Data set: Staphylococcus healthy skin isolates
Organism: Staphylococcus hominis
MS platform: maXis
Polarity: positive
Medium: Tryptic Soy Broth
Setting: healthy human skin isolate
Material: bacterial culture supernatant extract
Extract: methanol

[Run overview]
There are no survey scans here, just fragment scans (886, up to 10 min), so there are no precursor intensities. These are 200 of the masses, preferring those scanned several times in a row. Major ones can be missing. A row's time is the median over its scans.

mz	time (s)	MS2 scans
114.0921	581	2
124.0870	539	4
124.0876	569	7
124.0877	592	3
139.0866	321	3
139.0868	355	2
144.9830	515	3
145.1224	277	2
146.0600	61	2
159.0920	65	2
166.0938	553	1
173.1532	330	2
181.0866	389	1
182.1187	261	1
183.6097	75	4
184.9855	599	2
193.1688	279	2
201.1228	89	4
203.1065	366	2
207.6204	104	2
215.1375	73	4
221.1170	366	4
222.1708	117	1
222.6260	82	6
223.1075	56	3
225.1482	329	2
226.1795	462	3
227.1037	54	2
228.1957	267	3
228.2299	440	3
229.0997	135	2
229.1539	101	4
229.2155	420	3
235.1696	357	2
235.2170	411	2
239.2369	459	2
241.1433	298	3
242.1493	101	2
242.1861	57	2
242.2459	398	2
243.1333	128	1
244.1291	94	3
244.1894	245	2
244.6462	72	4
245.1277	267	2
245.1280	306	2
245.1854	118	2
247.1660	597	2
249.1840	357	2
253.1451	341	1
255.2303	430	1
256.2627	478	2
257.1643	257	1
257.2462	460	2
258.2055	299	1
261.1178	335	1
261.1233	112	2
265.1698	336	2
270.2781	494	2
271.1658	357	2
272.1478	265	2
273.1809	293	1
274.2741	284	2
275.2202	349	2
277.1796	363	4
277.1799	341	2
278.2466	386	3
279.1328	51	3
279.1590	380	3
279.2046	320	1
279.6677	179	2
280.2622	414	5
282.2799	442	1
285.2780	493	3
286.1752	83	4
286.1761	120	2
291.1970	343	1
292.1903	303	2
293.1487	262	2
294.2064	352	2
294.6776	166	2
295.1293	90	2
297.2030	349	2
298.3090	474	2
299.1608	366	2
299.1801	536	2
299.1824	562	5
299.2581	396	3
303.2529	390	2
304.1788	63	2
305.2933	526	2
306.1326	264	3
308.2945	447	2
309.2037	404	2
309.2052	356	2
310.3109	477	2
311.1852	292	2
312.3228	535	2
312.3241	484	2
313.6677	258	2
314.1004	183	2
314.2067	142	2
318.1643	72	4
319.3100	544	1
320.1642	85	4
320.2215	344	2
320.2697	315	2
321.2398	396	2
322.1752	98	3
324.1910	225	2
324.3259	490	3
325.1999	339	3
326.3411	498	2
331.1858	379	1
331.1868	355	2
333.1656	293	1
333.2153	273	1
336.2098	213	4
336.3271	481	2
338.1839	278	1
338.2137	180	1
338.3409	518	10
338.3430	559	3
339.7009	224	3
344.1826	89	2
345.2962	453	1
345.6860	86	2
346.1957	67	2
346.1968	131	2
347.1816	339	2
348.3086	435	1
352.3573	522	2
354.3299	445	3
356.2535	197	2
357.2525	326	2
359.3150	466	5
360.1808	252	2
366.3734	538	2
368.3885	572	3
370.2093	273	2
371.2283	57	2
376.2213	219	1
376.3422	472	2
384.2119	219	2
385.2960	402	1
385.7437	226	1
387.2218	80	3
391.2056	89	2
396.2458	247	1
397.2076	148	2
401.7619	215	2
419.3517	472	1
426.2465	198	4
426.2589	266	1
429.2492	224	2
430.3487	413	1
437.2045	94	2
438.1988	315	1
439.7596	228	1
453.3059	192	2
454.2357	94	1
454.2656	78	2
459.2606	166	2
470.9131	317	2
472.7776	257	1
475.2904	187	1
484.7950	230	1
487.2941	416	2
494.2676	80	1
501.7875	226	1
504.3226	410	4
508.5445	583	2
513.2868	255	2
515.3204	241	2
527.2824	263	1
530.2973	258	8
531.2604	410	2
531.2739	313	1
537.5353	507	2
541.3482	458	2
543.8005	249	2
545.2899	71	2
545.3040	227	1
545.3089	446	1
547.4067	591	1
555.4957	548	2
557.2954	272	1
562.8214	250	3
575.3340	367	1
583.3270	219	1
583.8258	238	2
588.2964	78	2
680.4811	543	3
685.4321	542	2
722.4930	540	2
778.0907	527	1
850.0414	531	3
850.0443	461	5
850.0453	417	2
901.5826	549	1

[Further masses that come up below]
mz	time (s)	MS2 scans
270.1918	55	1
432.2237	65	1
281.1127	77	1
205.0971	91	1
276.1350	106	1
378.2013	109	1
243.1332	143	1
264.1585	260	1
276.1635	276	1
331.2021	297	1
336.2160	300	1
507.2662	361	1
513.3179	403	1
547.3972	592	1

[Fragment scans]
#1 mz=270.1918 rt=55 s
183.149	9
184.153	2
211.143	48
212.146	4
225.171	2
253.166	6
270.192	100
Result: [M+H]+ of C12H23N5O2; a weak lead is cyclo(L-Leu-Arg), CC(C)CC1NC(=O)C(CCCNC(=N)N)NC1=O or something close to it.
Ranked candidates for C12H23N5O2 [M+H]+:
- cyclo(L-Leu-Arg), CC(C)CC1NC(=O)C(CCCNC(=N)N)NC1=O (0.36)
- CCC(C)C1NC(=O)C(CCCNC(=N)N)NC1=O (in silico) (0.08)
- other (0.56)
Peaks:
- m/z 270.192 precursor
- m/z 253.166 C12H21N4O2+ (loss of NH3)
- m/z 225.171 C11H21N4O+ (loss of CH3NO)
- m/z 211.143 C11H19N2O2+ (loss of CH5N3)
- m/z 183.149 C10H19N2O+ (loss of C2H5N3O)

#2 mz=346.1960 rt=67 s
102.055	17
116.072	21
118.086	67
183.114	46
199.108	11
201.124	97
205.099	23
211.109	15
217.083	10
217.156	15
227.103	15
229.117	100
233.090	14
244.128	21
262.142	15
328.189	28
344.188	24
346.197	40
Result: [M+H]+ of C15H27N3O6; a weak lead is Glu-Val-Val, CC(C)C(NC(=O)C(NC(=O)C(N)CCC(=O)O)C(C)C)C(=O)O or something close to it.
Ranked candidates for C15H27N3O6 [M+H]+:
- Glu-Val-Val, CC(C)C(NC(=O)C(NC(=O)C(N)CCC(=O)O)C(C)C)C(=O)O (0.36)
- other (0.64)
Peaks:
- m/z 346.197 precursor
- m/z 328.189 C15H26N3O5+ (loss of H2O)
- m/z 244.128 C10H18N3O4+ (loss of C5H10O2)
- m/z 229.117 C10H17N2O4+ (loss of C5H11NO2)
- m/z 227.103 C10H15N2O4+ (loss of C5H13NO2)
- m/z 217.156 C10H21N2O3+ (loss of C5H7NO3)
- m/z 201.124 C9H17N2O3+ (loss of C6H11NO3)
- m/z 199.108 C9H15N2O3+ (loss of C6H13NO3)
- m/z 183.114 C9H15N2O2+ (loss of C6H13NO4)
- m/z 118.086 C5H12NO2+
- m/z 116.072 C5H10NO2+
- m/z 102.055 C4H8NO2+

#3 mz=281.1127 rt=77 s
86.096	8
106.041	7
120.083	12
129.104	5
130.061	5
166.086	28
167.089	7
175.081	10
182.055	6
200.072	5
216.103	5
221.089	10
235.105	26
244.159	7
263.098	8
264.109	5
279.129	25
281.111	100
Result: [M+H]+ of C13H16N2O5; a weak lead is Asp-Phe, NC(CC(=O)O)C(=O)NC(Cc1ccccc1)C(=O)O or something close to it.

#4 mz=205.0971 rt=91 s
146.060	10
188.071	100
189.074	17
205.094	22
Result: Likely Tryptophan, NC(Cc1c[nH]c2ccccc12)C(=O)O (C11H12N2O2, [M+H]+).
Ranked candidates for C11H12N2O2 [M+H]+:
- Tryptophan, NC(Cc1c[nH]c2ccccc12)C(=O)O (0.81)
- other (0.19)
Peaks:
- m/z 188.071 C11H10NO2+ (loss of NH3)
- m/z 146.060 C9H8NO+ (loss of C2H5NO)

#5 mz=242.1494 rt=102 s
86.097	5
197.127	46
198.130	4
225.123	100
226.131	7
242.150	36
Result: Likely CC(C)CC1NC(=O)C(CCC(N)=O)NC1=O or a close isomer (C11H19N3O3, [M+H]+).
Peaks:
- m/z 242.150 precursor
- m/z 225.123 C11H17N2O3+ (loss of NH3)
- m/z 197.127 C10H17N2O2+ (loss of CH3NO)
- m/z 86.097 C5H12N+ (loss of C6H8N2O3)

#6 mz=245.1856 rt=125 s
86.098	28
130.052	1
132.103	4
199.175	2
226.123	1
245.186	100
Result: [M+H]+ of Leucylleucine (C12H24N2O3); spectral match. CC(C)CC(N)C(=O)NC(CC(C)C)C(=O)O No standard was run, so an isomer is possible.
Peaks:
- m/z 245.186 precursor
- m/z 132.103 C6H14NO2+ (loss of C6H11NO)
- m/z 86.098 C5H12N+ (loss of C7H13NO3)

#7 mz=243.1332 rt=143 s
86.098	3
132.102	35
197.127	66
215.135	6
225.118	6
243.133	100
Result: [M+H]+ of C11H18N2O4; a weak lead is Pyroglutamylleucine, CC(C)CC(NC(=O)C1CCC(=O)N1)C(=O)O or something close to it.
Ranked candidates for C11H18N2O4 [M+H]+:
- Pyroglutamylleucine, CC(C)CC(NC(=O)C1CCC(=O)N1)C(=O)O (0.43)
- PyroglutamylIsoleucine, CCC(C)C(NC(=O)C1CCC(=O)N1)C(=O)O (0.09)
- other (0.48)
Peaks:
- m/z 243.133 precursor
- m/z 197.127 C10H17N2O2+ (loss of CH2O2)
- m/z 132.102 C6H14NO2+ (loss of C5H5NO2)
- m/z 86.098 C5H12N+ (loss of C6H7NO4)

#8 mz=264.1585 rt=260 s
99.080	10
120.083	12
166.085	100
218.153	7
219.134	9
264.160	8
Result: [M+H]+ of C15H21NO3; best candidate, uncertain: Phe-C6:0, CCCCCC(=O)NC(Cc1ccccc1)C(=O)O.
Ranked candidates for C15H21NO3 [M+H]+:
- Phe-C6:0, CCCCCC(=O)NC(Cc1ccccc1)C(=O)O (0.63)
- 2-(4-methylpentanoylamino)-3-phenylpropanoic acid, CC(C)CCC(=O)NC(Cc1ccccc1)C(=O)O (0.07)
- other (0.30)
Peaks:
- m/z 264.160 precursor
- m/z 218.153 C14H20NO+ (loss of CH2O2)
- m/z 166.085 C9H12NO2+ (loss of C6H10O)
- m/z 99.080 C6H11O+ (loss of C9H11NO2)

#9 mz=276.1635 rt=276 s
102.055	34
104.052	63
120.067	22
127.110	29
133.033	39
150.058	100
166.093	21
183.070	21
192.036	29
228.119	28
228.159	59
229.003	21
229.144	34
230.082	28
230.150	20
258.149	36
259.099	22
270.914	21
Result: [M+H]+ of C13H25NO3S; best candidate, uncertain: Met-C8:0, CCCCCCCC(=O)NC(CCSC)C(=O)O.

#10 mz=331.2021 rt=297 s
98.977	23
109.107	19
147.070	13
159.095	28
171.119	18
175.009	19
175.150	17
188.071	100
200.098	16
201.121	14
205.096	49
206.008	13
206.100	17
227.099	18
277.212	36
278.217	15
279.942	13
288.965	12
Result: Likely Trp-C8:0, CCCCCCCC(=O)NC(Cc1c[nH]c2ccccc12)C(=O)O or a close isomer (C19H26N2O3, [M+H]+). Much of the strong signal is not assigned to this ion.

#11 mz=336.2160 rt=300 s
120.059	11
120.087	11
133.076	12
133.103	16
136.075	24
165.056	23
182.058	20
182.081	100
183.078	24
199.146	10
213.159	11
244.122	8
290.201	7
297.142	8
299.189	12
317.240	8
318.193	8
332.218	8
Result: [M+H]+ of C19H29NO4; best candidate, uncertain: C10:0 N-Acyl Tyrosine, CCCCCCCCCC(=O)NC(Cc1ccc(O)cc1)C(=O)O.
Ranked candidates for C19H29NO4 [M+H]+:
- C10:0 N-Acyl Tyrosine, CCCCCCCCCC(=O)NC(Cc1ccc(O)cc1)C(=O)O (0.52)
- other (0.48)
Peaks:
- m/z 199.146 C15H19+ (loss of C4H11NO4)
- m/z 183.078 C13H11O+
- m/z 182.081 C9H12NO3+ (loss of C10H18O)
- m/z 165.056 C9H9O3+ (loss of C10H21NO)
- m/z 136.075 C8H10NO+
- m/z 133.103 C10H13+

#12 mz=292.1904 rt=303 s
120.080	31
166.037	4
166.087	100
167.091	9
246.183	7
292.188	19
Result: Tentative: Phe-C8:0 (C17H25NO3, [M+H]+), CCCCCCCC(=O)NC(Cc1ccccc1)C(=O)O, or a close isomer.
Peaks:
- m/z 292.188 precursor
- m/z 246.183 C16H24NO+ (loss of CH2O2)
- m/z 166.087 C9H12NO2+ (loss of C8H14O)
- m/z 120.080 C8H10N+ (loss of C9H16O3)

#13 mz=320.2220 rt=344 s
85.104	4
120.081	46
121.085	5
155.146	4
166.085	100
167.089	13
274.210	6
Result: [M+H]+, C19H29NO3, CCCCCCCCCC(=O)NC(Cc1ccccc1)C(=O)O, Phe-C10:0 [level 2].
Peaks:
- m/z 166.085 C9H12NO2+ from *NC(Cc1ccccc1)C(=O)O
- m/z 120.081 C8H10N+ phenylalanine immonium

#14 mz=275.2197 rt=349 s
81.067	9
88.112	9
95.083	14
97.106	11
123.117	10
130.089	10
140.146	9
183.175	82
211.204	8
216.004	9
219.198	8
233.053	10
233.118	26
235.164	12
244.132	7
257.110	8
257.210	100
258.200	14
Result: [M+H]+ of MG 12:0, C15H30O4.
Peaks:
- m/z 257.210 C15H29O3+ (loss of H2O)
- m/z 211.204 C14H27O+ (loss of CH2O2 + H2O)
- m/z 183.175 C12H23O+ (loss of C3H8O3)
- m/z 123.117 C9H15+

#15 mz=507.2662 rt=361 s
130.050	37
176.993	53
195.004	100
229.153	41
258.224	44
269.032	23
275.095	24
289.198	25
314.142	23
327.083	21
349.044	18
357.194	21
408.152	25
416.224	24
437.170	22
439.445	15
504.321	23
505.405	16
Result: A weak lead: LPG 16:0, C22H45O9P, [M+Na]+. Another ion of the same compound would help confirm this.
Peaks:
- m/z 289.198 C15H29O5+

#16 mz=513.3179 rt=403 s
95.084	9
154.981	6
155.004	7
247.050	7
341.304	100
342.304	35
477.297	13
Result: Probably LPG 18:0, C24H49O9P, as [M+H]+.
Peaks:
- m/z 477.297 C24H46O7P+ (loss of 2 H2O)
- m/z 341.304 C21H41O3+ (loss of C3H9O6P)
- m/z 95.084 C7H11+

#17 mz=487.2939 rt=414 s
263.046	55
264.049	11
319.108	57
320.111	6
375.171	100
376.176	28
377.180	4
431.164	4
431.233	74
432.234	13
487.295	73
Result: [M+H]+ of C29H43O4P; best candidate, uncertain: CC(C)(C)c1cc2c(c(C(C)(C)C)c1)OP(=O)(O)Oc1c(cc(C(C)(C)C)cc1C(C)(C)C)C2.
Ranked candidates for C29H43O4P [M+H]+:
- CC(C)(C)c1cc2c(c(C(C)(C)C)c1)OP(=O)(O)Oc1c(cc(C(C)(C)C)cc1C(C)(C)C)C2 (0.56)
- COP1(=O)Oc2c(cc(C(C)(C)C)cc2C(C)(C)C)-c2cc(C(C)(C)C)cc(C(C)(C)C)c2O1 (0.03)
- CC(C)(C)c1cc(C(C)(C)C)c2cc1Cc1cc(c(C(C)(C)C)cc1C(C)(C)C)OP(=O)(O)O2 (0.03)
- other (0.38)
Peaks:
- m/z 487.295 precursor
- m/z 431.233 C25H36O4P+ (loss of C4H8)
- m/z 375.171 C21H28O4P+ (loss of C8H16)
- m/z 319.108 C17H20O4P+ (loss of C12H24)

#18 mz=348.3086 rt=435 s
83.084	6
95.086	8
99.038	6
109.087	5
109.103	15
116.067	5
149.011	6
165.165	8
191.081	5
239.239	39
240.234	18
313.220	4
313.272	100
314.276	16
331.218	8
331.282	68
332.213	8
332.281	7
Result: Probably MG 16:0, C19H38O4, as [M+NH4]+.
Peaks:
- m/z 332.281 C18H38NO4+ (loss of CH4)
- m/z 331.282 C19H39O4+ (loss of NH3)
- m/z 313.272 C19H37O3+ (loss of H2O + NH3)
- m/z 239.239 C16H31O+
- m/z 165.165 C12H21+
- m/z 95.086 C7H11+
- m/z 83.084 C6H11+

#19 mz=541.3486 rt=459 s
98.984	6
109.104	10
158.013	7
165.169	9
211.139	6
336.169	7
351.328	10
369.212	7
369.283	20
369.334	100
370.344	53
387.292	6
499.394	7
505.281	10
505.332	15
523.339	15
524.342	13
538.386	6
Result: Probably LPG 20:0, C26H53O9P, as [M+H]+.
Peaks:
- m/z 523.339 C26H52O8P+ (loss of H2O)
- m/z 505.332 C26H50O7P+ (loss of 2 H2O)
- m/z 387.292 C25H39O3+
- m/z 369.334 C23H45O3+ (loss of C3H9O6P)
- m/z 351.328 C23H43O2+
- m/z 98.984 H4O4P+

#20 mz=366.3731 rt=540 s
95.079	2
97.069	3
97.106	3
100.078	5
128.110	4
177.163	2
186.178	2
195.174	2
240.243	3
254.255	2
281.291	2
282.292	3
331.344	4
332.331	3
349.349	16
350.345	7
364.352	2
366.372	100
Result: A weak lead: FA 24:1 amide, C24H47NO, [M+H]+.

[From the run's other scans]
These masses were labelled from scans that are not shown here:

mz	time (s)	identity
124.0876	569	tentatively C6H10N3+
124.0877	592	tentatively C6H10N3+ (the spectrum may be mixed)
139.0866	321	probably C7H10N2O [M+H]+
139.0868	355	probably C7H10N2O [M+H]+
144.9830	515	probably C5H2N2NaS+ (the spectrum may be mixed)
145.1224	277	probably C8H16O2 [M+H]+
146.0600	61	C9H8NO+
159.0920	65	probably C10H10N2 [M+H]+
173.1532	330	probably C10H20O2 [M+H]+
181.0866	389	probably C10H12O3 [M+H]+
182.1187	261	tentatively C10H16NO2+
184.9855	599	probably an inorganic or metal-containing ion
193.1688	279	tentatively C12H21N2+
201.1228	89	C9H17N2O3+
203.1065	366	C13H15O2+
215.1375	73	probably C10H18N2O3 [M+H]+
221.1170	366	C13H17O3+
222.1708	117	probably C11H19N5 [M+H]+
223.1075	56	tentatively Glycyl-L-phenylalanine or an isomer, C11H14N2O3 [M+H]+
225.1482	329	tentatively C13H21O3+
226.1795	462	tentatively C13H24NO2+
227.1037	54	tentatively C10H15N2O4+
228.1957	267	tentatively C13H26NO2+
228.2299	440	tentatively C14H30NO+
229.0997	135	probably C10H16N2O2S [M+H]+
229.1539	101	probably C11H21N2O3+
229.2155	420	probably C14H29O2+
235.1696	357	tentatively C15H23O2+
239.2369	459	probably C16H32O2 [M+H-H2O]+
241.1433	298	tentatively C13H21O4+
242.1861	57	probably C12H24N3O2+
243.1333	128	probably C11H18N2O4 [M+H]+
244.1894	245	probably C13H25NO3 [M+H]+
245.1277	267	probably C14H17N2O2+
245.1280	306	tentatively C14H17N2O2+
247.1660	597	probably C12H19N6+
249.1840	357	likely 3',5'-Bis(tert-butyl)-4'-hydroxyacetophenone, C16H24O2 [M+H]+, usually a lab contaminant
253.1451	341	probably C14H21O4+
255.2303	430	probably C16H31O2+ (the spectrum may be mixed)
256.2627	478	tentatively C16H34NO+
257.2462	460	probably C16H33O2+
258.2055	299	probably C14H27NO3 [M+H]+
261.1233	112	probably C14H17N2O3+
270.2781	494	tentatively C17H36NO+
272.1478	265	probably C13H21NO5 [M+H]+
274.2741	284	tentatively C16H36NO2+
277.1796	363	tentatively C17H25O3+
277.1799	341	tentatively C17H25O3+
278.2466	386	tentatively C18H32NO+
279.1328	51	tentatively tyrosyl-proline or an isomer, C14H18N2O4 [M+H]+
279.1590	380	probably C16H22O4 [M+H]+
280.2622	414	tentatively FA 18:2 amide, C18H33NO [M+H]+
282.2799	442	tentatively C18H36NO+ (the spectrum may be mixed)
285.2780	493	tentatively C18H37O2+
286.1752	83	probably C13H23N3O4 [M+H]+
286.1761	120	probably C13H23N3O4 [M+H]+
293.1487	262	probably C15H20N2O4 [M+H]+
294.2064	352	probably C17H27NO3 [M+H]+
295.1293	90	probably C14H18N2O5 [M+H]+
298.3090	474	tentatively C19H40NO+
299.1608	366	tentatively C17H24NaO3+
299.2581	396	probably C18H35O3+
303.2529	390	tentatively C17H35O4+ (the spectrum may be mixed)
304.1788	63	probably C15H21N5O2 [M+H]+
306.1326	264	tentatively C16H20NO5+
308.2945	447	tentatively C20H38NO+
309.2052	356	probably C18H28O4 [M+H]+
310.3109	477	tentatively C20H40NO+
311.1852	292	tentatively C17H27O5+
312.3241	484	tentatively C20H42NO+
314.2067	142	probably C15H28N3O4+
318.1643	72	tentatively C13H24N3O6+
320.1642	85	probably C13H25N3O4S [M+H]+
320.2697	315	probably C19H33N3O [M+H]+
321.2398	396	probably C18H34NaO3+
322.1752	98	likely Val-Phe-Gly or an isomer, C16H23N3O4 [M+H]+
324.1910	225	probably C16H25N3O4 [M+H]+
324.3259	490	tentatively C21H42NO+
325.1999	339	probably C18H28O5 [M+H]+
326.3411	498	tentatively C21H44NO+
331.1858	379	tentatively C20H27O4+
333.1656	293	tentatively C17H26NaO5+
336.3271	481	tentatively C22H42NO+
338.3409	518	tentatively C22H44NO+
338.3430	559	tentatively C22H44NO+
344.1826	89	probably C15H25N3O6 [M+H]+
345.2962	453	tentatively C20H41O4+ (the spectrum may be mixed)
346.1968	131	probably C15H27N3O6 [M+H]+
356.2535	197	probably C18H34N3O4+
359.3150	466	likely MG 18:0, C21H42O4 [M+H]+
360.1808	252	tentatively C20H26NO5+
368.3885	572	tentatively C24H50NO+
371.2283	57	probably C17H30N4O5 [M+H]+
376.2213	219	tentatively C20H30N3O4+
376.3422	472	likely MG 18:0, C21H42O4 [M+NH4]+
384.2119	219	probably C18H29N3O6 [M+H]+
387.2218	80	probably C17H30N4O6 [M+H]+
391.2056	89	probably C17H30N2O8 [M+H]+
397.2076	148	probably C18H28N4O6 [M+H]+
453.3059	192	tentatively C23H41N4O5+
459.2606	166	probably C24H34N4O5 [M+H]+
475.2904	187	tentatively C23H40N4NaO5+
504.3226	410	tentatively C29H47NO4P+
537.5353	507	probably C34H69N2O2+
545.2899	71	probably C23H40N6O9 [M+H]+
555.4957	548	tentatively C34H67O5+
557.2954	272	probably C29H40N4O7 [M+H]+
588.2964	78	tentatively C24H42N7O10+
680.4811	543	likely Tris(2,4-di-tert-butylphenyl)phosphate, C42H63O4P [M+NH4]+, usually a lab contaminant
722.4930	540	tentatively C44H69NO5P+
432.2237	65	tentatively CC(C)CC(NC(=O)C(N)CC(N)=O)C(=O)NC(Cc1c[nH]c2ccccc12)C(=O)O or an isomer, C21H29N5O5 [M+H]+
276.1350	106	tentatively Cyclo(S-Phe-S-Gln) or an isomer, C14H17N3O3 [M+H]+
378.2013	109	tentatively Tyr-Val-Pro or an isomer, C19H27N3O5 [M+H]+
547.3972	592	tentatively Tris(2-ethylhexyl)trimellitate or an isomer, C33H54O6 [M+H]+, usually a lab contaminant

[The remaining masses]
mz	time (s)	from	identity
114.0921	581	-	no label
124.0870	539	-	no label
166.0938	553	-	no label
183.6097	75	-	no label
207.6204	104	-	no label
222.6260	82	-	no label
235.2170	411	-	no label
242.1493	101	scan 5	likely CC(C)CC1NC(=O)C(CCC(N)=O)NC1=O or an isomer, C11H19N3O3 [M+H]+
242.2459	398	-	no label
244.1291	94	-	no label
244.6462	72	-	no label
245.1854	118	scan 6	putatively Leucylleucine or an isomer, C12H24N2O3 [M+H]+
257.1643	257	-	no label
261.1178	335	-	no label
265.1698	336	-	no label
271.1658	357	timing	probably [M+Na]+ of the molecule that gives 249.1840 (likely 3',5'-Bis(tert-butyl)-4'-hydroxyacetophenone), usually a lab contaminant
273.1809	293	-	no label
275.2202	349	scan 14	MG 12:0, C15H30O4 [M+H]+
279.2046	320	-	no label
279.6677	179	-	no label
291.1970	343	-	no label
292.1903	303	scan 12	tentatively Phe-C8:0 or an isomer, C17H25NO3 [M+H]+
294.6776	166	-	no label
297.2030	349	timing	probably [M+Na]+ of the molecule that gives 275.2202 (MG 12:0)
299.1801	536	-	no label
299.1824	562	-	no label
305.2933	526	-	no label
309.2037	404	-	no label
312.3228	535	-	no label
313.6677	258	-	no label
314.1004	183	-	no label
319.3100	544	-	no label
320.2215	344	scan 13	putatively Phe-C10:0, C19H29NO3 [M+H]+
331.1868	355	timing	probably [M+Na]+ of the molecule that gives 309.2052 (C18H28O4)
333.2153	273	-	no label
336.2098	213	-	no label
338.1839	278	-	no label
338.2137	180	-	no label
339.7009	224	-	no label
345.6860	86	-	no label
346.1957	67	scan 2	tentatively Glu-Val-Val or an isomer, C15H27N3O6 [M+H]+
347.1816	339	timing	probably [M+Na]+ of the molecule that gives 325.1999 (C18H28O5)
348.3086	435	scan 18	likely MG 16:0, C19H38O4 [M+NH4]+
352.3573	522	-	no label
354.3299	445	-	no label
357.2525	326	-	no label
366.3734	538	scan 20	tentatively FA 24:1 amide, C24H47NO [M+H]+, usually a lab contaminant
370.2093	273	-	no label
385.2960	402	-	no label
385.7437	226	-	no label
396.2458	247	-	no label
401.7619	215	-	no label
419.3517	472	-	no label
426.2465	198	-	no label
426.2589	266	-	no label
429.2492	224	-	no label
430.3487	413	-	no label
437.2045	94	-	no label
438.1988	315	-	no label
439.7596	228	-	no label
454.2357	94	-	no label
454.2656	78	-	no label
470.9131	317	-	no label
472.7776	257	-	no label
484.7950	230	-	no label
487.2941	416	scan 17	tentatively CC(C)(C)c1cc2c(c(C(C)(C)C)c1)OP(=O)(O)Oc1c(cc(C(C)(C)C)cc1C(C)(C)C)C2, C29H43O4P [M+H]+, usually a lab contaminant
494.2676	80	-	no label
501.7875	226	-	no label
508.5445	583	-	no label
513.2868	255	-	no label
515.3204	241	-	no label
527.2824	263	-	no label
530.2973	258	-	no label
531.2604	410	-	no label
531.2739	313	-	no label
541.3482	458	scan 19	likely LPG 20:0, C26H53O9P [M+H]+
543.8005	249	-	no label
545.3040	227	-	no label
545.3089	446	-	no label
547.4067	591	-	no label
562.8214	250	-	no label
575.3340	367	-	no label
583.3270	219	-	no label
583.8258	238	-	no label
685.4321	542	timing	probably [M+Na]+ of the molecule that gives 680.4811 (likely Tris(2,4-di-tert-butylphenyl)phosphate), usually a lab contaminant
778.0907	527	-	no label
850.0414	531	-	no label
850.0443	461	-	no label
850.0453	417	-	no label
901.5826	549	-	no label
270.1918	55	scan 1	tentatively cyclo(L-Leu-Arg) or an isomer, C12H23N5O2 [M+H]+
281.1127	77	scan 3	tentatively Asp-Phe or an isomer, C13H16N2O5 [M+H]+
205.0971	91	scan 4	likely Tryptophan, C11H12N2O2 [M+H]+
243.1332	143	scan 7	tentatively Pyroglutamylleucine or an isomer, C11H18N2O4 [M+H]+
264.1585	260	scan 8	tentatively Phe-C6:0, C15H21NO3 [M+H]+
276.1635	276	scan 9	tentatively Met-C8:0, C13H25NO3S [M+H]+
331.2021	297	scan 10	likely Trp-C8:0 or an isomer, C19H26N2O3 [M+H]+ (the spectrum may be mixed)
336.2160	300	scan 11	tentatively C10:0 N-Acyl Tyrosine, C19H29NO4 [M+H]+
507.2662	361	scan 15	tentatively LPG 16:0, C22H45O9P [M+Na]+
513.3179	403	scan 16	likely LPG 18:0, C24H49O9P [M+H]+

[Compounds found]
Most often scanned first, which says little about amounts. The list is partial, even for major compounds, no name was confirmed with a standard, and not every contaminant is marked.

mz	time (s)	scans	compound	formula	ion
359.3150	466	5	likely MG 18:0	C21H42O4	[M+H]+
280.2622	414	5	tentatively FA 18:2 amide	C18H33NO	[M+H]+
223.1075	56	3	tentatively Glycyl-L-phenylalanine or an isomer	C11H14N2O3	[M+H]+
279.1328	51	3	tentatively tyrosyl-proline or an isomer	C14H18N2O4	[M+H]+
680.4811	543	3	likely Tris(2,4-di-tert-butylphenyl)phosphate, usually a lab contaminant	C42H63O4P	[M+NH4]+
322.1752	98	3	likely Val-Phe-Gly or an isomer	C16H23N3O4	[M+H]+
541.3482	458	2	likely LPG 20:0	C26H53O9P	[M+H]+
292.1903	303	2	tentatively Phe-C8:0 or an isomer	C17H25NO3	[M+H]+
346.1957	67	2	tentatively Glu-Val-Val or an isomer	C15H27N3O6	[M+H]+
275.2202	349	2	MG 12:0	C15H30O4	[M+H]+
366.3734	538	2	tentatively FA 24:1 amide, usually a lab contaminant	C24H47NO	[M+H]+
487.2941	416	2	tentatively CC(C)(C)c1cc2c(c(C(C)(C)C)c1)OP(=O)(O)Oc1c(cc(C(C)(C)C)cc1C(C)(C)C)C2, usually a lab contaminant	C29H43O4P	[M+H]+
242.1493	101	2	likely CC(C)CC1NC(=O)C(CCC(N)=O)NC1=O or an isomer	C11H19N3O3	[M+H]+
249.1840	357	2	likely 3',5'-Bis(tert-butyl)-4'-hydroxyacetophenone, usually a lab contaminant	C16H24O2	[M+H]+
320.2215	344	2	putatively Phe-C10:0	C19H29NO3	[M+H]+
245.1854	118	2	putatively Leucylleucine or an isomer	C12H24N2O3	[M+H]+
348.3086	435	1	likely MG 16:0	C19H38O4	[M+NH4]+
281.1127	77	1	tentatively Asp-Phe or an isomer	C13H16N2O5	[M+H]+
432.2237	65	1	tentatively CC(C)CC(NC(=O)C(N)CC(N)=O)C(=O)NC(Cc1c[nH]c2ccccc12)C(=O)O or an isomer	C21H29N5O5	[M+H]+
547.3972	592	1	tentatively Tris(2-ethylhexyl)trimellitate or an isomer, usually a lab contaminant	C33H54O6	[M+H]+
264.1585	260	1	tentatively Phe-C6:0	C15H21NO3	[M+H]+
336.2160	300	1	tentatively C10:0 N-Acyl Tyrosine	C19H29NO4	[M+H]+
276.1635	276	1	tentatively Met-C8:0	C13H25NO3S	[M+H]+
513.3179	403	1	likely LPG 18:0	C24H49O9P	[M+H]+
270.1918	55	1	tentatively cyclo(L-Leu-Arg) or an isomer	C12H23N5O2	[M+H]+
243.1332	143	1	tentatively Pyroglutamylleucine or an isomer	C11H18N2O4	[M+H]+
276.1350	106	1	tentatively Cyclo(S-Phe-S-Gln) or an isomer	C14H17N3O3	[M+H]+
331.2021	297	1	likely Trp-C8:0 or an isomer (the spectrum may be mixed)	C19H26N2O3	[M+H]+
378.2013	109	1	tentatively Tyr-Val-Pro or an isomer	C19H27N3O5	[M+H]+
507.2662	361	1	tentatively LPG 16:0	C22H45O9P	[M+Na]+
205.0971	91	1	likely Tryptophan	C11H12N2O2	[M+H]+